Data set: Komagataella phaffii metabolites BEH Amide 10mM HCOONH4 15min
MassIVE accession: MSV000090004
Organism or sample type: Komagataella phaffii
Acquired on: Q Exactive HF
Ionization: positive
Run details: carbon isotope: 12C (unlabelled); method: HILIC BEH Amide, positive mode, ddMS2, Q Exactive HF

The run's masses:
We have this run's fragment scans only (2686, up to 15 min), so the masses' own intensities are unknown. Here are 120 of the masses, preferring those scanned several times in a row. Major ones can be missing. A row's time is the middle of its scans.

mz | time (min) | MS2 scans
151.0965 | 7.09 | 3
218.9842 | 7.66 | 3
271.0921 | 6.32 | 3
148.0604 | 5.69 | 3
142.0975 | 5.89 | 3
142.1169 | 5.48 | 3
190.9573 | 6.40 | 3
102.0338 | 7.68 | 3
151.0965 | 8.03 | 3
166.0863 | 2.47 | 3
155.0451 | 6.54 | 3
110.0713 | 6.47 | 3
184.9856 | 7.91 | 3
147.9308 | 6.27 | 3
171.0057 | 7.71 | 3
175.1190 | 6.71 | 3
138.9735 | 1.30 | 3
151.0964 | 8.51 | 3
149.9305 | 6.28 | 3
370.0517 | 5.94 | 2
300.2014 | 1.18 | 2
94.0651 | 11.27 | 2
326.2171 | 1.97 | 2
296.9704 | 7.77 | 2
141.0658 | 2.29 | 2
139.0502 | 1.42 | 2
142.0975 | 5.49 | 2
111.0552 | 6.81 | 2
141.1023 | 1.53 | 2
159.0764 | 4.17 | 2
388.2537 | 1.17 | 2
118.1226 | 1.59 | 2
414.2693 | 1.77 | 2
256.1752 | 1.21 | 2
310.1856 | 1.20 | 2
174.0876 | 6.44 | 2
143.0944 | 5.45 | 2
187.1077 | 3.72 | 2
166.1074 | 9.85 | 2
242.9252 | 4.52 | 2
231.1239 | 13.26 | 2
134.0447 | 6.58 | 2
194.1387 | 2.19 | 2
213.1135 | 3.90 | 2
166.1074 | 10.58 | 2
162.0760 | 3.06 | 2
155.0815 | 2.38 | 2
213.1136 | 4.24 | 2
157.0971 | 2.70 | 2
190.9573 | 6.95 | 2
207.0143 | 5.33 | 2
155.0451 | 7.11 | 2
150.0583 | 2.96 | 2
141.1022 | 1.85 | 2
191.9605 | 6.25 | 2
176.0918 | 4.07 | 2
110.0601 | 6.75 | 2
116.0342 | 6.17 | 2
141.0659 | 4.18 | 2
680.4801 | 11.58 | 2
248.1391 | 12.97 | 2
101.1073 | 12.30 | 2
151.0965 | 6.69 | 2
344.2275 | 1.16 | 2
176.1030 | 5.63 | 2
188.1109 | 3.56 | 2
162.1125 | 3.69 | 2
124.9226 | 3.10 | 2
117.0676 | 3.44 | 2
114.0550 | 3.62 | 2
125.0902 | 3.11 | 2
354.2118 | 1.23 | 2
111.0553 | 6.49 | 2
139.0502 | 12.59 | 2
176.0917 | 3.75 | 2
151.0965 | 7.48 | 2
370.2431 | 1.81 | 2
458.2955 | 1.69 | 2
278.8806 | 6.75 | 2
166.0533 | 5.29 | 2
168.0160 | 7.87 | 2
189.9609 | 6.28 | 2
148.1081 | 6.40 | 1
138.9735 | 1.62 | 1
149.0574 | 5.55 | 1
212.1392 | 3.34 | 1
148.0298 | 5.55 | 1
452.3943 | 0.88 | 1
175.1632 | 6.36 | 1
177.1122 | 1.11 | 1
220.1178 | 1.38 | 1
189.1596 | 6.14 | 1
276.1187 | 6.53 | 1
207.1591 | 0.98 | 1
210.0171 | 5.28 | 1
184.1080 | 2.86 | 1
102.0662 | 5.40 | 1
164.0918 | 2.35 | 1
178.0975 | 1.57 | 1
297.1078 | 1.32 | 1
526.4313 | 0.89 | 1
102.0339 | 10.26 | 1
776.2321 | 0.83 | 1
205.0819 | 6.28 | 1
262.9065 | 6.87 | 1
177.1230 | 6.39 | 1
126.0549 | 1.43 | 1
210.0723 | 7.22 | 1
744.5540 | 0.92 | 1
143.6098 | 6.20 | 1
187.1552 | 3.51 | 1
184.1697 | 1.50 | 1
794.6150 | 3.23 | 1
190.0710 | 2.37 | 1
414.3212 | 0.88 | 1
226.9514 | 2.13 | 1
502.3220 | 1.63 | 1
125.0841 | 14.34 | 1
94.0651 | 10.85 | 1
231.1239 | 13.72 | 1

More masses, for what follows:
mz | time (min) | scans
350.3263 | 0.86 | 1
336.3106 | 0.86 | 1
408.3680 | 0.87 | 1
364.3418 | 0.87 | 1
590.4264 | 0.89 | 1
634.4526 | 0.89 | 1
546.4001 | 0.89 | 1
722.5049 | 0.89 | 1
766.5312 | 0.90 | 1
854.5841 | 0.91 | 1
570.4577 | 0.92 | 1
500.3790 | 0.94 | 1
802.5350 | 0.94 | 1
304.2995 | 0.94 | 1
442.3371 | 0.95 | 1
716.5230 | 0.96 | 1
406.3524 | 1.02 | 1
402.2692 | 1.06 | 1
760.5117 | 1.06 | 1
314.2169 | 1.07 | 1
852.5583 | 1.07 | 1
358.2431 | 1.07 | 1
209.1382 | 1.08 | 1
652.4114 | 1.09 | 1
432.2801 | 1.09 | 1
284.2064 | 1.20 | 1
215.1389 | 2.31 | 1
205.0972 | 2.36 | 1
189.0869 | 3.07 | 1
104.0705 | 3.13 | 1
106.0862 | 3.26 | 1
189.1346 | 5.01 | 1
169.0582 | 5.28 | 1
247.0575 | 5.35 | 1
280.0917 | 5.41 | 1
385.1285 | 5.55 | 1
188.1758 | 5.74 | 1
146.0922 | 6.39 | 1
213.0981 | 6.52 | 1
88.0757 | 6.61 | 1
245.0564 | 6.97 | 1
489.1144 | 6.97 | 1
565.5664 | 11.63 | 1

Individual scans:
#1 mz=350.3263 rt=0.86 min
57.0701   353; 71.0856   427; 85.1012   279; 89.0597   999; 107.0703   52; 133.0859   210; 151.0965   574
[M+NH4]+ of C19H40O4; a weak lead is 2-[2-(2-tridecoxyethoxy)ethoxy]ethanol, CCCCCCCCCCCCCOCCOCCOCCO or something close to it. Estimated probability 0.58. Class: Organooxygen compounds.
Peaks:
  57.0701 = C4H9+
  71.0856 = C5H11+
  85.1012 = C6H13+
  107.0703 = C4H11O3+
  151.0965 = C6H15O4+

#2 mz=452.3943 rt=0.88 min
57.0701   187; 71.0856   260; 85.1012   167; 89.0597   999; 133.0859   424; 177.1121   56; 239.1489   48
[M+NH4]+ of C24H50O6; a weak lead is CCCCCCCCCCCCCCOCCOCCOCCOCCOCCO or something close to it. Estimated probability 0.54. Class: Organooxygen compounds.
Peaks:
  57.0701 = C4H9+
  71.0856 = C5H11+
  85.1012 = C6H13+
  239.1489 = C10H23O6+

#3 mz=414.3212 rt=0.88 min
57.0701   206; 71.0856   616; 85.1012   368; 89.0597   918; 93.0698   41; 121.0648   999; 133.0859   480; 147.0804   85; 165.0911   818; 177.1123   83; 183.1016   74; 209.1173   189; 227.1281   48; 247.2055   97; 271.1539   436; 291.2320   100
[M+NH4]+ of C23H40O5; a weak lead is nonoxynol 4, CCCCCCCCCc1ccc(OCCOCCOCCOCCO)cc1 or something close to it. Estimated probability 0.51.
Peaks:
  57.0701 = C4H9+
  71.0856 = C5H11+
  85.1012 = C6H13+
  93.0698 = C7H9+
  121.0648 = C8H9O+
  147.0804 = C10H11O+
  165.0911 = C10H13O2+
  183.1016 = C10H15O3+
  209.1173 = C12H17O3+
  227.1281 = C12H19O4+
  271.1539 = C14H23O5+

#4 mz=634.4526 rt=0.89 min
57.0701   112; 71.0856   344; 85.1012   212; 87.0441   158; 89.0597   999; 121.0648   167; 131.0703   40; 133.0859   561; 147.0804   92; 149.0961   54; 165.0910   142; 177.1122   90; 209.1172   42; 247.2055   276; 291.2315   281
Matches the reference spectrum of Nonoxynol-9. Formula C33H60O10, ion [M+NH4]+, structure CCCCCCCCCc1ccc(OCCOCCOCCOCCOCCOCCOCCOCCOCCO)cc1. Regioisomers cannot be ruled out by MS2. Belongs to Phenol ethers.
Peaks:
  57.0701 = C4H9+
  71.0856 = C5H11+
  85.1012 = C6H13+
  87.0441 = C4H7O2+
  89.0597 = C4H9O2+
  121.0648 = C8H9O+
  131.0703 = C6H11O3+
  133.0859 = C6H13O3+
  147.0804 = C10H11O+
  149.0961 = C10H13O+
  165.0910 = C10H13O2+
  177.1122 = C8H17O4+
  209.1172 = C12H17O3+
  247.2055 = C17H27O+
  291.2315 = C19H31O2+

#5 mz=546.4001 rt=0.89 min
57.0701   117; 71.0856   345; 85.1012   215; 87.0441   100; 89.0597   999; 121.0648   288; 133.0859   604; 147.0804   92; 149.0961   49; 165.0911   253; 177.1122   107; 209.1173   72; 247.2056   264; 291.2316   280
[M+NH4]+ of C29H52O8; a weak lead is CCCCCCCCCc1ccc(OCCOCCOCCOCCOCCOCCOCCO)cc1 or something close to it. Estimated probability 0.52. Class: Benzene and substituted derivatives.
Peaks:
  57.0701 = C4H9+
  71.0856 = C5H11+
  85.1012 = C6H13+
  87.0441 = C4H7O2+
  121.0648 = C8H9O+
  147.0804 = C10H11O+
  149.0961 = C10H13O+
  165.0911 = C10H13O2+
  209.1173 = C12H17O3+
  247.2056 = C17H27O+
  291.2316 = C19H31O2+
Chance of each structure for C29H52O8 [M+NH4]+:
  CCCCCCCCCc1ccc(OCCOCCOCCOCCOCCOCCOCCO)cc1 22%
  CCCCCCC(C)(C)c1ccc(OCCOCCOCCOCCOCCOCCOCCO)cc1 18%
  none of these 60%

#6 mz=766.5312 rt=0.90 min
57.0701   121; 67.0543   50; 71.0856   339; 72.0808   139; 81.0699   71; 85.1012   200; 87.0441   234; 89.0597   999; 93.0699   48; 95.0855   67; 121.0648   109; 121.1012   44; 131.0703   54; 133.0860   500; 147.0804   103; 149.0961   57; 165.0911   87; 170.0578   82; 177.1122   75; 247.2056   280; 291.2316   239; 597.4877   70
[M+NH4]+ of C39H72O13; a weak lead is CCCCCCCCCc1ccc(OCCOCCOCCOCCOCCOCCOCCOCCOCCOCCOCCOCCO)cc1 or something close to it. Estimated probability 0.52.
Peaks:
  57.0701 = C4H9+
  67.0543 = C5H7+
  71.0856 = C5H11+
  81.0699 = C6H9+
  85.1012 = C6H13+
  87.0441 = C4H7O2+
  89.0597 = C4H9O2+
  93.0699 = C7H9+
  95.0855 = C7H11+
  121.0648 = C8H9O+
  121.1012 = C9H13+
  131.0703 = C6H11O3+
  133.0860 = C6H13O3+
  147.0804 = C10H11O+
  149.0961 = C10H13O+
  165.0911 = C10H13O2+
  177.1122 = C8H17O4+
  247.2056 = C17H27O+
  291.2316 = C19H31O2+
Chance of each structure for C39H72O13 [M+NH4]+:
  CCCCCCCCCc1ccc(OCCOCCOCCOCCOCCOCCOCCOCCOCCOCCOCCOCCO)cc1 33%
  CCCCCCC(C)(C)c1ccc(OCCOCCOCCOCCOCCOCCOCCOCCOCCOCCOCCOCCO)cc1 4%
  none of these 63%

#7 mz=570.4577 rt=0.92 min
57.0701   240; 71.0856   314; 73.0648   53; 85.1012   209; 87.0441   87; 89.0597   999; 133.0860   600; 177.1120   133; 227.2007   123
[M+NH4]+ of C29H60O9; a weak lead is CCCCCCCCCCCCCOCCOCCOCCOCCOCCOCCOCCOCCO or something close to it. Estimated probability 0.52. Class: Organooxygen compounds.
Peaks:
  57.0701 = C4H9+
  71.0856 = C5H11+
  73.0648 = C4H9O+
  85.1012 = C6H13+
  87.0441 = C4H7O2+
  89.0597 = C4H9O2+
  133.0860 = C6H13O3+
  177.1120 = C8H17O4+
  227.2007 = C14H27O2+
Chance of each structure for C29H60O9 [M+NH4]+:
  CCCCCCCCCCCCCOCCOCCOCCOCCOCCOCCOCCOCCO 41%
  CC(C)CCCCCCCCCCOCCOCCOCCOCCOCCOCCOCCOCCO 10%
  none of these 49%

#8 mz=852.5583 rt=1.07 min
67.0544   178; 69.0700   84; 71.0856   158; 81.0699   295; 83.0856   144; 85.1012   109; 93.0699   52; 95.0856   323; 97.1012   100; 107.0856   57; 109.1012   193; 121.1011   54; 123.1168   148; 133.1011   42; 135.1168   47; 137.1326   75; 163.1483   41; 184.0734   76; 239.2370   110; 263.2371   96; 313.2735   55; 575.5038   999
[M+NH4]+ of PI 34:2, C43H79O13P (rule-based lipid annotation).
Peaks:
  67.0544 = C5H7+
  69.0700 = C5H9+
  71.0856 = C5H11+
  81.0699 = C6H9+
  83.0856 = C6H11+
  85.1012 = C6H13+
  93.0699 = C7H9+
  95.0856 = C7H11+
  97.1012 = C7H13+
  107.0856 = C8H11+
  109.1012 = C8H13+
  121.1011 = C9H13+
  123.1168 = C9H15+
  133.1011 = C10H13+
  135.1168 = C10H15+
  137.1326 = C10H17+
  163.1483 = C12H19+
  239.2370 = C16H31O+
  263.2371 = C18H31O+
  313.2735 = C19H37O3+
  575.5038 = C37H67O4+

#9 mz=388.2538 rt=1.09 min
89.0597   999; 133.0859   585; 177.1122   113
Octaethylene glycol, OCCOCCOCCOCCOCCOCCOCCOCCO; C16H34O9, [M+NH4]+. No standard was run. Estimated probability 0.91. Class: Organooxygen compounds.
Peaks:
  89.0597 = C4H9O2+
  133.0859 = C6H13O3+
  177.1122 = C8H17O4+
Chance of each structure for C16H34O9 [M+NH4]+:
  Octaethylene glycol, OCCOCCOCCOCCOCCOCCOCCOCCO 91%
  none of these 9%

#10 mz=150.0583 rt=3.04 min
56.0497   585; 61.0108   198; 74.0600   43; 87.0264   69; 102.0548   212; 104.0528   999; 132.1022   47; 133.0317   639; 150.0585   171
Putatively Methionine (C5H11NO2S, [M+H]+): CSCCC(N)C(=O)O. Belongs to Organic acids and derivatives / Carboxylic acids and derivatives.
Peaks:
  56.0497 = C3H6N+ (C2H6O2S lost)
  61.0108 = C2H5S+ (C3H7NO2 lost)
  74.0600 = C3H8NO+ (C2H4OS lost)
  87.0264 = C4H7S+ (CH5NO2 lost)
  102.0548 = C4H8NO2+ (CH4S lost)
  104.0528 = C4H10NS+ (CH2O2 lost)
  133.0317 = C5H9O2S+ (NH3 lost)
  150.0585 = C5H12NO2S+ precursor

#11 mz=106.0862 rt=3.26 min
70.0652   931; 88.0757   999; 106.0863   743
Diethanolamine, OCCNCCO; C4H11NO2, [M+H]+. No standard was run. Estimated probability 0.95. Class: Organonitrogen compounds.
Peaks:
  70.0652 = C4H8N+ (2 H2O lost)
  88.0757 = C4H10NO+ (H2O lost)
  106.0863 = C4H12NO2+ precursor
Chance of each structure for C4H11NO2 [M+H]+:
  Diethanolamine, OCCNCCO 95%
  none of these 5%

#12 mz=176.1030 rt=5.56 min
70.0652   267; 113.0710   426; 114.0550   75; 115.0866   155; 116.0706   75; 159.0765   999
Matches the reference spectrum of Citrulline. Formula C6H13N3O3, ion [M+H]+, structure NC(=O)NCCCC(N)C(=O)O. Stereochemistry is not determined. Belongs to Organic acids and derivatives / Carboxylic acids and derivatives.
Peaks:
  70.0652 = C4H8N+
  113.0710 = C5H9N2O+ (CH5NO2 lost)
  114.0550 = C5H8NO2+ (CH6N2O lost)
  115.0866 = C5H11N2O+ (CH3NO2 lost)
  116.0706 = C5H10NO2+ (CH4N2O lost)
  159.0765 = C6H11N2O3+ (NH3 lost)

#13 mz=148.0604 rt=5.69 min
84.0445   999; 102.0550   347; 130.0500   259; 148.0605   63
glutamic acid, C5H9NO4, [M+H]+, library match (level 2). SMILES NC(CCC(=O)O)C(=O)O Stereochemistry is not determined. Belongs to Organic acids and derivatives > Carboxylic acids and derivatives.
Peaks:
  84.0445 = C4H6NO+ (CH2O2 + H2O lost)
  102.0550 = C4H8NO2+ (CH2O2 lost)
  130.0500 = C5H8NO3+ (H2O lost)
  148.0605 = C5H10NO4+ precursor

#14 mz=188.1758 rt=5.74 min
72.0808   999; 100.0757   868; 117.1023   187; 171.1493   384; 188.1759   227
[M+H]+ of C9H21N3O; best candidate, uncertain: N1-Acetylspermidine, CC(=O)NCCCNCCCCN. Estimated probability 0.52. Class: Carboximidic acids and derivatives.
Peaks:
  72.0808 = C4H10N+
  100.0757 = C5H10NO+ (C4H12N2 lost)
  117.1023 = C5H13N2O+ (C4H9N lost)
  171.1493 = C9H19N2O+ (NH3 lost)
  188.1759 = C9H22N3O+ precursor
Chance of each structure for C9H21N3O [M+H]+:
  N1-Acetylspermidine, CC(=O)NCCCNCCCCN 52%
  N8-Acetylspermidine, CC(=O)NCCCCNCCCN 6%
  none of these 42%

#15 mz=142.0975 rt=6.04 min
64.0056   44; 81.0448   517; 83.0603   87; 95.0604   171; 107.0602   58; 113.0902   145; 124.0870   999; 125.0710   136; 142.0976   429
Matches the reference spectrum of Histidinol. Formula C6H11N3O, ion [M+H]+, structure NC(CO)Cc1cnc[nH]1. Belongs to Organic nitrogen compounds > Organonitrogen compounds.
Peaks:
  81.0448 = C4H5N2+ (C2H7NO lost)
  83.0603 = C4H7N2+ (C2H5NO lost)
  95.0604 = C5H7N2+ (CH5NO lost)
  107.0602 = C6H7N2+ (H2O + NH3 lost)
  124.0870 = C6H10N3+ (H2O lost)
  125.0710 = C6H9N2O+ (NH3 lost)
  142.0976 = C6H12N3O+ precursor

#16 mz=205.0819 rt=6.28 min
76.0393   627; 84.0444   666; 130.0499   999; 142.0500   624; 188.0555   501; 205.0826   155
C7H12N2O5, seen as [M+H]+. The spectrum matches Glutamylglycine, NC(CCC(=O)NCC(=O)O)C(=O)O (MSI level 2). Regioisomers cannot be ruled out by MS2. Compound class: Organic acids and derivatives > Carboxylic acids and derivatives.
Peaks:
  76.0393 = C2H6NO2+
  84.0444 = C4H6NO+
  130.0499 = C5H8NO3+ (C2H5NO2 lost)
  142.0500 = C6H8NO3+ (CH5NO2 lost)
  188.0555 = C7H10NO5+ (NH3 lost)
  205.0826 = C7H13N2O5+ precursor

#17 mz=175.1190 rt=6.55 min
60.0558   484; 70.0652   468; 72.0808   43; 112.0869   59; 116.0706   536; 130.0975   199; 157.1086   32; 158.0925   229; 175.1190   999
Level 2: Arginine | C6H14N4O2 | [M+H]+ | N=C(N)NCCCC(N)C(=O)O No standard was run, so an isomer is possible. (Organic acids and derivatives / Carboxylic acids and derivatives).
Peaks:
  70.0652 = C4H8N+
  72.0808 = C4H10N+
  112.0869 = C5H10N3+ (CH5NO2 lost)
  116.0706 = C5H10NO2+ (CH5N3 lost)
  130.0975 = C5H12N3O+ (CH3NO lost)
  157.1086 = C6H13N4O+ (H2O lost)
  158.0925 = C6H12N3O2+ (NH3 lost)
  175.1190 = C6H15N4O2+ precursor

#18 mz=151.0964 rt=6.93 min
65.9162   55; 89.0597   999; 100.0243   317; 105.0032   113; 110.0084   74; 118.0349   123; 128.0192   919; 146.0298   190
[M+H]+ of C6H14O4; best candidate, uncertain: Triethylene glycol, OCCOCCOCCO. Some main peaks are unassigned, so the spectrum may be mixed.

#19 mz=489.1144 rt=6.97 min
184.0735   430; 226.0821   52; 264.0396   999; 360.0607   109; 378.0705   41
[M]+, C14H27N4O11P2, C[N+](C)(C)CCOP(=O)(O)OP(=O)(O)OCC1OC(n2ccc(N)nc2=O)C(O)C1O, Citicoline [level 2] Isomers are not excluded. Class: Nucleosides, nucleotides, and analogues > Pyrimidine nucleotides.
Peaks:
  184.0735 = C5H15NO4P+ phosphocholine head group
  226.0821 = C9H12N3O4+
  360.0607 = C10H20NO9P2+

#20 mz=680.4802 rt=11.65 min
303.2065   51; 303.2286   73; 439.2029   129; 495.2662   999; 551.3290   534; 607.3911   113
[M+NH4]+ of C42H63O4P; a weak lead is Tris(2,4-di-tert-butylphenyl)phosphate, CC(C)(C)c1ccc(OP(=O)(Oc2ccc(C(C)(C)C)cc2C(C)(C)C)Oc2ccc(C(C)(C)C)cc2C(C)(C)C)c(C(C)(C)C)c1 or something close to it. Estimated probability 0.62. Class: Organic phosphoric acids and derivatives.
Peaks:
  439.2029 = C26H32O4P+
  495.2662 = C30H40O4P+
  551.3290 = C34H48O4P+
  607.3911 = C38H56O4P+ (C4H11N lost)
Chance of each structure for C42H63O4P [M+NH4]+:
  Tris(2,4-di-tert-butylphenyl)phosphate, CC(C)(C)c1ccc(OP(=O)(Oc2ccc(C(C)(C)C)cc2C(C)(C)C)Oc2ccc(C(C)(C)C)cc2C(C)(C)C)c(C(C)(C)C)c1 41%
  none of these 59%

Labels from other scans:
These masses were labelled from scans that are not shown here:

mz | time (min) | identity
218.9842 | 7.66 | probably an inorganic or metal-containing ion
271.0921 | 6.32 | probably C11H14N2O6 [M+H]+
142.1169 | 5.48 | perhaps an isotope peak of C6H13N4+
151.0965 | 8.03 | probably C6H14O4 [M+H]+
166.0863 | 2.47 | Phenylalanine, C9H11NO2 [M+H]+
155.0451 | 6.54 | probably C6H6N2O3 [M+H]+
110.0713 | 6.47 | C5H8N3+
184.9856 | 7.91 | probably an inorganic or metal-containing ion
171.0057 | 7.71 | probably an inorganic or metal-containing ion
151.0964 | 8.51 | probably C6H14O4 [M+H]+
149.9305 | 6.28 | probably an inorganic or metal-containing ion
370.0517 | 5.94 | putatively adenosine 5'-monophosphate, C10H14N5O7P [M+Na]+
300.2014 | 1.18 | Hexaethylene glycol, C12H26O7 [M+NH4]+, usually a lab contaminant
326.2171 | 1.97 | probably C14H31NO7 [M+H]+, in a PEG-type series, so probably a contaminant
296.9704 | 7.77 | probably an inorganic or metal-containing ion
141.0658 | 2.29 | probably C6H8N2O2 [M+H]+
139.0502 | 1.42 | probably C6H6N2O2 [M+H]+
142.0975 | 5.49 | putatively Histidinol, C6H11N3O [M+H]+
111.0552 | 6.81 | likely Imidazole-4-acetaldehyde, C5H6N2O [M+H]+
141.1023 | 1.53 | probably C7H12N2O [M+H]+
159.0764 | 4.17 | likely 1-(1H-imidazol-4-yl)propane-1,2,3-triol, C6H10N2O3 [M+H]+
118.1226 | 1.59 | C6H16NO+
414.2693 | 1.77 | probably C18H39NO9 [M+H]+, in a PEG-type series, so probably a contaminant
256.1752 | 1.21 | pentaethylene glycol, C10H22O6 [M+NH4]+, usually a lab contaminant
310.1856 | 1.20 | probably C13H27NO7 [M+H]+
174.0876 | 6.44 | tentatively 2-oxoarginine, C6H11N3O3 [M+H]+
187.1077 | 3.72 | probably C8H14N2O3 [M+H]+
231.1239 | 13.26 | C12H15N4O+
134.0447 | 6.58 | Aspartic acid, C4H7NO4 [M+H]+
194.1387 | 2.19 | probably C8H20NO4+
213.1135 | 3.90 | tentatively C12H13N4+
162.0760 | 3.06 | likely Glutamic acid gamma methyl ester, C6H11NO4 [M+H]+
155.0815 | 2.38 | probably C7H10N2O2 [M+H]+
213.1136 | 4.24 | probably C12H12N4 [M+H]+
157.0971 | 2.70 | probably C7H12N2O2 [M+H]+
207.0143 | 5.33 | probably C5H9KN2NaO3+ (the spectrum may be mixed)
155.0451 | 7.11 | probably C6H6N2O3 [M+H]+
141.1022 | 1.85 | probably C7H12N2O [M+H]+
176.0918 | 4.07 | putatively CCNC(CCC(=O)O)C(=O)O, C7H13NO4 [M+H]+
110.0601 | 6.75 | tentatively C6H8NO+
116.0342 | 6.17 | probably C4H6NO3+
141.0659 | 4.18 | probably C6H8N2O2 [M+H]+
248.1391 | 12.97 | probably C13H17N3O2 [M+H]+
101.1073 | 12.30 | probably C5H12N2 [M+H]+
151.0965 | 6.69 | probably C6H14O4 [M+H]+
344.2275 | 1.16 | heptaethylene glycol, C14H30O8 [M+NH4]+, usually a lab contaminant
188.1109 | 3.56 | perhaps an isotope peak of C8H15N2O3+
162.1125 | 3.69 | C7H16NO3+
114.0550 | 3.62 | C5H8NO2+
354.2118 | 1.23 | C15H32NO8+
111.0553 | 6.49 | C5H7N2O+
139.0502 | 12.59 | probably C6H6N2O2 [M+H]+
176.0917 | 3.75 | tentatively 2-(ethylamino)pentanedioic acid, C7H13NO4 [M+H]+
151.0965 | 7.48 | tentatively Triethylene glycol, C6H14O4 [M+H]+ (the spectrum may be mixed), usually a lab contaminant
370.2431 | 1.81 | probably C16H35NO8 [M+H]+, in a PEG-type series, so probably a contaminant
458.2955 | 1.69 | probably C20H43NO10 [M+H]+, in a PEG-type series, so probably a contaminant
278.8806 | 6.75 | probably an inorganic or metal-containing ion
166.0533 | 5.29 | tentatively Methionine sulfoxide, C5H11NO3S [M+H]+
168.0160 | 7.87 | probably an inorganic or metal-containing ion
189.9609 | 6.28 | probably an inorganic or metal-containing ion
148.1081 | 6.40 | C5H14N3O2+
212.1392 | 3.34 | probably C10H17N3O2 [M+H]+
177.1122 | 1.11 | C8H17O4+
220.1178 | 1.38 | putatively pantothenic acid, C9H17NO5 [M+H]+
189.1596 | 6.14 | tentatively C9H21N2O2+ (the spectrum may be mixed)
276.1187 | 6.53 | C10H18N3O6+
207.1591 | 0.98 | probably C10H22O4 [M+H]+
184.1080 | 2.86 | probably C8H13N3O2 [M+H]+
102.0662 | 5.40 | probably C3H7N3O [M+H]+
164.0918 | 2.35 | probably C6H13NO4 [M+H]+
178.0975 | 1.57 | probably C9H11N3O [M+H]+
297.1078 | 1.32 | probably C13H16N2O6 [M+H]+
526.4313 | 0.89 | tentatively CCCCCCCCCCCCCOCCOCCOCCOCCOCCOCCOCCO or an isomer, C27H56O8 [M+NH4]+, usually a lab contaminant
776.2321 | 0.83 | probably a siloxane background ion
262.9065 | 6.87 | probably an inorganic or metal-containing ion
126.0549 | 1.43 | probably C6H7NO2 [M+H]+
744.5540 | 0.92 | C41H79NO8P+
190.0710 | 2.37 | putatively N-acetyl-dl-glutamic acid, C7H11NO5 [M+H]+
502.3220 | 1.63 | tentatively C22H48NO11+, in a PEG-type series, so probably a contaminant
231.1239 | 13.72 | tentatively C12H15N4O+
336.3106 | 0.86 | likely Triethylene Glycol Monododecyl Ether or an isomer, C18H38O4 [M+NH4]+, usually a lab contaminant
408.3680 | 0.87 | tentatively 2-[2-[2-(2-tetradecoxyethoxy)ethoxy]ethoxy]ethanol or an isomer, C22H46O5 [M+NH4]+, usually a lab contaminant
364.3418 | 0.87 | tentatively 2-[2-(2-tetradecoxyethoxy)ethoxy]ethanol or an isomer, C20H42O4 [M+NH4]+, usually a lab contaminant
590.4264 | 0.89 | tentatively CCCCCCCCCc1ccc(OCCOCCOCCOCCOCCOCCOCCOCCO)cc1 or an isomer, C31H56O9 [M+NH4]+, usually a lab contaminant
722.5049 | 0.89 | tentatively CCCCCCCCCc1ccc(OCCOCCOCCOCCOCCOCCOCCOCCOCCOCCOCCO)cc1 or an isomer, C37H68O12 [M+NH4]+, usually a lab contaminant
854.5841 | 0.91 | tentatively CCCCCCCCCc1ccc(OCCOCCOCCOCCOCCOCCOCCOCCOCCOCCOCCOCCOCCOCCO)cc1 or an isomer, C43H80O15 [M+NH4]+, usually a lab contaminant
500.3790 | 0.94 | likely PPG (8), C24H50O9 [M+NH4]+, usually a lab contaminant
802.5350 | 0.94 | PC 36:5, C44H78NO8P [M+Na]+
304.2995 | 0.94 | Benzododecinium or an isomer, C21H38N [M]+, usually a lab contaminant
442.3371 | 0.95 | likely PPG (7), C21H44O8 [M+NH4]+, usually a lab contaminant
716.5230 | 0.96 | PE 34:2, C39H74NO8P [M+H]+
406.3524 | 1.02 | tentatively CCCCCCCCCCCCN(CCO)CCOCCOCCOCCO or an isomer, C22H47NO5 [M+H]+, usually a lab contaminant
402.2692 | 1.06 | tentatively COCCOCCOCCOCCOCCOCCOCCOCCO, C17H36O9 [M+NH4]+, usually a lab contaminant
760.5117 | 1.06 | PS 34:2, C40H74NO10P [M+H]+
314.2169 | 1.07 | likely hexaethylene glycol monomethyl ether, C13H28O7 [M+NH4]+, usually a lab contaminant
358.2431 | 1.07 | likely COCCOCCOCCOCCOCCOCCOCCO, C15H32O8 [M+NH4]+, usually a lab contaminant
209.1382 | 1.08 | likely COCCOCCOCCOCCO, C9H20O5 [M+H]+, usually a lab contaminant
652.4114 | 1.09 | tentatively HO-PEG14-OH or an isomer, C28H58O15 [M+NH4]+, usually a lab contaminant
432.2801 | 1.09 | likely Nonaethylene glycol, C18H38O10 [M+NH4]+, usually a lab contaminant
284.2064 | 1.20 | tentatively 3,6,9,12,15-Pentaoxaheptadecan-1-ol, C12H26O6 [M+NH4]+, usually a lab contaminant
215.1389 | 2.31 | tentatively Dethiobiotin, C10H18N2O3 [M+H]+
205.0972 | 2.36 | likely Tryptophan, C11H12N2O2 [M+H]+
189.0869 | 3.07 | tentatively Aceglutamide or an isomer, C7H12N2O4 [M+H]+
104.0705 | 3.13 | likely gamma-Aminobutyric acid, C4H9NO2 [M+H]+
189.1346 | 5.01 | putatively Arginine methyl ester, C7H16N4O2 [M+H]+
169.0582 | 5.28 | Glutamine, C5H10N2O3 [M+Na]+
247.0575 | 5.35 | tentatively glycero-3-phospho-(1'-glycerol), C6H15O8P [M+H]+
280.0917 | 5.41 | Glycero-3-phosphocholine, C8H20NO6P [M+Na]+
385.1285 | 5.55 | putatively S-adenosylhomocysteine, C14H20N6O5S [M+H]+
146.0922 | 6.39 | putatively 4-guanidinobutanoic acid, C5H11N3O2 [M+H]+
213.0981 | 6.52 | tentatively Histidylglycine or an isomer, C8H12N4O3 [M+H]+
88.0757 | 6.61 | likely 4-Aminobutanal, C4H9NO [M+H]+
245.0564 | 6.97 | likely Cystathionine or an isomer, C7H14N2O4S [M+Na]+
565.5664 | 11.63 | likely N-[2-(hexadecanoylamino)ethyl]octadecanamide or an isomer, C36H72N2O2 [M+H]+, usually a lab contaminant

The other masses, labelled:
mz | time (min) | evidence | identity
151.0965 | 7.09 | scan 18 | tentatively Triethylene glycol, C6H14O4 [M+H]+ (the spectrum may be mixed), usually a lab contaminant
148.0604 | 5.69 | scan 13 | putatively glutamic acid, C5H9NO4 [M+H]+
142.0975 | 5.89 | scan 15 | putatively Histidinol, C6H11N3O [M+H]+
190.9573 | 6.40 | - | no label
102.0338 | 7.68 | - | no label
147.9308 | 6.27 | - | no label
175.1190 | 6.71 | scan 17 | putatively Arginine, C6H14N4O2 [M+H]+
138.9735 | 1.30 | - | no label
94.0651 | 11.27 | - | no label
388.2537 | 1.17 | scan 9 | Octaethylene glycol, C16H34O9 [M+NH4]+, usually a lab contaminant
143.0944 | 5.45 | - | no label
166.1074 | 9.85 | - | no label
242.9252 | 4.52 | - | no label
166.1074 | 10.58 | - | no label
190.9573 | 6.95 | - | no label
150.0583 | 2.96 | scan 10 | putatively Methionine, C5H11NO2S [M+H]+
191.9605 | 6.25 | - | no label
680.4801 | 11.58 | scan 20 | tentatively Tris(2,4-di-tert-butylphenyl)phosphate or an isomer, C42H63O4P [M+NH4]+, usually a lab contaminant
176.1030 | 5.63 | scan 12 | putatively Citrulline, C6H13N3O3 [M+H]+
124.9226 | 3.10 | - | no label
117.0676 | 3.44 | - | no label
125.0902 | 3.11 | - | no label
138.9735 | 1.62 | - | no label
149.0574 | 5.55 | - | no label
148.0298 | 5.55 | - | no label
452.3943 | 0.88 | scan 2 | tentatively CCCCCCCCCCCCCCOCCOCCOCCOCCOCCO or an isomer, C24H50O6 [M+NH4]+, usually a lab contaminant
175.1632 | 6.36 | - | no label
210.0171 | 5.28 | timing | probably [M+2Na-H]+ of the molecule that gives 166.0533 (tentatively Methionine sulfoxide)
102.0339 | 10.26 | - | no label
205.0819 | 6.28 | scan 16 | putatively Glutamylglycine, C7H12N2O5 [M+H]+
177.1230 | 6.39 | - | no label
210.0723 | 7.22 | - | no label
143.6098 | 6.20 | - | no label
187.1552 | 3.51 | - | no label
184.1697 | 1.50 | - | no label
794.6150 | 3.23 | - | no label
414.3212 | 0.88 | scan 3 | tentatively nonoxynol 4 or an isomer, C23H40O5 [M+NH4]+, usually a lab contaminant
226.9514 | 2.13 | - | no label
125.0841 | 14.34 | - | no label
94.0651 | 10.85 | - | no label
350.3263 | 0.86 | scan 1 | tentatively 2-[2-(2-tridecoxyethoxy)ethoxy]ethanol or an isomer, C19H40O4 [M+NH4]+, usually a lab contaminant
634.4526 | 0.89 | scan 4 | putatively Nonoxynol-9, C33H60O10 [M+NH4]+, usually a lab contaminant
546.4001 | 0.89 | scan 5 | tentatively CCCCCCCCCc1ccc(OCCOCCOCCOCCOCCOCCOCCO)cc1 or an isomer, C29H52O8 [M+NH4]+, usually a lab contaminant
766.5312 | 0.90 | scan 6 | tentatively CCCCCCCCCc1ccc(OCCOCCOCCOCCOCCOCCOCCOCCOCCOCCOCCOCCO)cc1 or an isomer, C39H72O13 [M+NH4]+, usually a lab contaminant
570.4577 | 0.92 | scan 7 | tentatively CCCCCCCCCCCCCOCCOCCOCCOCCOCCOCCOCCOCCO or an isomer, C29H60O9 [M+NH4]+, usually a lab contaminant
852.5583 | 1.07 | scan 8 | PI 34:2, C43H79O13P [M+NH4]+
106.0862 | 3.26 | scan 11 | Diethanolamine, C4H11NO2 [M+H]+, usually a lab contaminant
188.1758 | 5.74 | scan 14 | tentatively N1-Acetylspermidine, C9H21N3O [M+H]+
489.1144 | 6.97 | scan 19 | putatively Citicoline, C14H27N4O11P2 [M]+

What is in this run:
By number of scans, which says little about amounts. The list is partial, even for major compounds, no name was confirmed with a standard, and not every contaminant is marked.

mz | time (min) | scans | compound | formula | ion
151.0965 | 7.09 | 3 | tentatively Triethylene glycol (the spectrum may be mixed), usually a lab contaminant | C6H14O4 | [M+H]+
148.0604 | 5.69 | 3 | putatively glutamic acid | C5H9NO4 | [M+H]+
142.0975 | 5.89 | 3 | putatively Histidinol | C6H11N3O | [M+H]+
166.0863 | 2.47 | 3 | Phenylalanine | C9H11NO2 | [M+H]+
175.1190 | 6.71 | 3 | putatively Arginine | C6H14N4O2 | [M+H]+
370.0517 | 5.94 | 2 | putatively adenosine 5'-monophosphate | C10H14N5O7P | [M+Na]+
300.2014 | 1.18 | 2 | Hexaethylene glycol, usually a lab contaminant | C12H26O7 | [M+NH4]+
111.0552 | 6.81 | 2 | likely Imidazole-4-acetaldehyde | C5H6N2O | [M+H]+
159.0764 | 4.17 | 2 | likely 1-(1H-imidazol-4-yl)propane-1,2,3-triol | C6H10N2O3 | [M+H]+
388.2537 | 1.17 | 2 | Octaethylene glycol, usually a lab contaminant | C16H34O9 | [M+NH4]+
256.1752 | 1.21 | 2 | pentaethylene glycol, usually a lab contaminant | C10H22O6 | [M+NH4]+
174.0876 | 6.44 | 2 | tentatively 2-oxoarginine | C6H11N3O3 | [M+H]+
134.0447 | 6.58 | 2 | Aspartic acid | C4H7NO4 | [M+H]+
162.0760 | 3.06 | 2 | likely Glutamic acid gamma methyl ester | C6H11NO4 | [M+H]+
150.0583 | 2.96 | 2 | putatively Methionine | C5H11NO2S | [M+H]+
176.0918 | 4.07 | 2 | putatively CCNC(CCC(=O)O)C(=O)O | C7H13NO4 | [M+H]+
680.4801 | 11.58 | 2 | tentatively Tris(2,4-di-tert-butylphenyl)phosphate or an isomer, usually a lab contaminant | C42H63O4P | [M+NH4]+
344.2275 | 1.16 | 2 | heptaethylene glycol, usually a lab contaminant | C14H30O8 | [M+NH4]+
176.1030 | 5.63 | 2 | putatively Citrulline | C6H13N3O3 | [M+H]+
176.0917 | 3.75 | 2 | tentatively 2-(ethylamino)pentanedioic acid | C7H13NO4 | [M+H]+
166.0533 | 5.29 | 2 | tentatively Methionine sulfoxide | C5H11NO3S | [M+H]+
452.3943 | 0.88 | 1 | tentatively CCCCCCCCCCCCCCOCCOCCOCCOCCOCCO or an isomer, usually a lab contaminant | C24H50O6 | [M+NH4]+
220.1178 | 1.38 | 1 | putatively pantothenic acid | C9H17NO5 | [M+H]+
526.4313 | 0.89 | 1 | tentatively CCCCCCCCCCCCCOCCOCCOCCOCCOCCOCCOCCO or an isomer, usually a lab contaminant | C27H56O8 | [M+NH4]+
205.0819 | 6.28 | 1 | putatively Glutamylglycine | C7H12N2O5 | [M+H]+
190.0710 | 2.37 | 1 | putatively N-acetyl-dl-glutamic acid | C7H11NO5 | [M+H]+
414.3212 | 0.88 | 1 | tentatively nonoxynol 4 or an isomer, usually a lab contaminant | C23H40O5 | [M+NH4]+
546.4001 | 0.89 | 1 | tentatively CCCCCCCCCc1ccc(OCCOCCOCCOCCOCCOCCOCCO)cc1 or an isomer, usually a lab contaminant | C29H52O8 | [M+NH4]+
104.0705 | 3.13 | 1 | likely gamma-Aminobutyric acid | C4H9NO2 | [M+H]+
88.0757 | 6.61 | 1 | likely 4-Aminobutanal | C4H9NO | [M+H]+
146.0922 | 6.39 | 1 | putatively 4-guanidinobutanoic acid | C5H11N3O2 | [M+H]+
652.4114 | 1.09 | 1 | tentatively HO-PEG14-OH or an isomer, usually a lab contaminant | C28H58O15 | [M+NH4]+
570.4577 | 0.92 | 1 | tentatively CCCCCCCCCCCCCOCCOCCOCCOCCOCCOCCOCCOCCO or an isomer, usually a lab contaminant | C29H60O9 | [M+NH4]+
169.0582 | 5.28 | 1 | Glutamine | C5H10N2O3 | [M+Na]+
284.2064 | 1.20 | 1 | tentatively 3,6,9,12,15-Pentaoxaheptadecan-1-ol, usually a lab contaminant | C12H26O6 | [M+NH4]+
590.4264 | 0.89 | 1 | tentatively CCCCCCCCCc1ccc(OCCOCCOCCOCCOCCOCCOCCOCCO)cc1 or an isomer, usually a lab contaminant | C31H56O9 | [M+NH4]+
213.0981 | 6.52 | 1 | tentatively Histidylglycine or an isomer | C8H12N4O3 | [M+H]+
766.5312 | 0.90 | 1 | tentatively CCCCCCCCCc1ccc(OCCOCCOCCOCCOCCOCCOCCOCCOCCOCCOCCOCCO)cc1 or an isomer, usually a lab contaminant | C39H72O13 | [M+NH4]+
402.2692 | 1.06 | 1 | tentatively COCCOCCOCCOCCOCCOCCOCCOCCO, usually a lab contaminant | C17H36O9 | [M+NH4]+
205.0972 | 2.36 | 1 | likely Tryptophan | C11H12N2O2 | [M+H]+
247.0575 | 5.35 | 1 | tentatively glycero-3-phospho-(1'-glycerol) | C6H15O8P | [M+H]+
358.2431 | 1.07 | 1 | likely COCCOCCOCCOCCOCCOCCOCCO, usually a lab contaminant | C15H32O8 | [M+NH4]+
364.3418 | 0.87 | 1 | tentatively 2-[2-(2-tetradecoxyethoxy)ethoxy]ethanol or an isomer, usually a lab contaminant | C20H42O4 | [M+NH4]+
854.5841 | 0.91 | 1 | tentatively CCCCCCCCCc1ccc(OCCOCCOCCOCCOCCOCCOCCOCCOCCOCCOCCOCCOCCOCCO)cc1 or an isomer, usually a lab contaminant | C43H80O15 | [M+NH4]+
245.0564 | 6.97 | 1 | likely Cystathionine or an isomer | C7H14N2O4S | [M+Na]+
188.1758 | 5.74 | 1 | tentatively N1-Acetylspermidine | C9H21N3O | [M+H]+
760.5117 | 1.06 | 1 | PS 34:2 | C40H74NO10P | [M+H]+
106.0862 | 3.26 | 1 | Diethanolamine, usually a lab contaminant | C4H11NO2 | [M+H]+
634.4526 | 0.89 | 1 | putatively Nonoxynol-9, usually a lab contaminant | C33H60O10 | [M+NH4]+
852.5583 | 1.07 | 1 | PI 34:2 | C43H79O13P | [M+NH4]+
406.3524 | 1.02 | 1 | tentatively CCCCCCCCCCCCN(CCO)CCOCCOCCOCCO or an isomer, usually a lab contaminant | C22H47NO5 | [M+H]+
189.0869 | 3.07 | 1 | tentatively Aceglutamide or an isomer | C7H12N2O4 | [M+H]+
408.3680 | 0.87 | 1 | tentatively 2-[2-[2-(2-tetradecoxyethoxy)ethoxy]ethoxy]ethanol or an isomer, usually a lab contaminant | C22H46O5 | [M+NH4]+
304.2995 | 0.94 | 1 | Benzododecinium or an isomer, usually a lab contaminant | C21H38N | [M]+
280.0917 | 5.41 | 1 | Glycero-3-phosphocholine | C8H20NO6P | [M+Na]+
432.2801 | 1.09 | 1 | likely Nonaethylene glycol, usually a lab contaminant | C18H38O10 | [M+NH4]+
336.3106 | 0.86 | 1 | likely Triethylene Glycol Monododecyl Ether or an isomer, usually a lab contaminant | C18H38O4 | [M+NH4]+
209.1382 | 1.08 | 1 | likely COCCOCCOCCOCCO, usually a lab contaminant | C9H20O5 | [M+H]+
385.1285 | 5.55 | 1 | putatively S-adenosylhomocysteine | C14H20N6O5S | [M+H]+
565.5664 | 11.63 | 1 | likely N-[2-(hexadecanoylamino)ethyl]octadecanamide or an isomer, usually a lab contaminant | C36H72N2O2 | [M+H]+
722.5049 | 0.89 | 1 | tentatively CCCCCCCCCc1ccc(OCCOCCOCCOCCOCCOCCOCCOCCOCCOCCOCCO)cc1 or an isomer, usually a lab contaminant | C37H68O12 | [M+NH4]+
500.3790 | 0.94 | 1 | likely PPG (8), usually a lab contaminant | C24H50O9 | [M+NH4]+
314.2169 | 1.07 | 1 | likely hexaethylene glycol monomethyl ether, usually a lab contaminant | C13H28O7 | [M+NH4]+
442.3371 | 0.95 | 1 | likely PPG (7), usually a lab contaminant | C21H44O8 | [M+NH4]+
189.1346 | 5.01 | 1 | putatively Arginine methyl ester | C7H16N4O2 | [M+H]+
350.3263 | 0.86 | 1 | tentatively 2-[2-(2-tridecoxyethoxy)ethoxy]ethanol or an isomer, usually a lab contaminant | C19H40O4 | [M+NH4]+
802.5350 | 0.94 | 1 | PC 36:5 | C44H78NO8P | [M+Na]+
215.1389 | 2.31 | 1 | tentatively Dethiobiotin | C10H18N2O3 | [M+H]+
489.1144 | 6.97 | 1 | putatively Citicoline | C14H27N4O11P2 | [M]+
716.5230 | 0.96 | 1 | PE 34:2 | C39H74NO8P | [M+H]+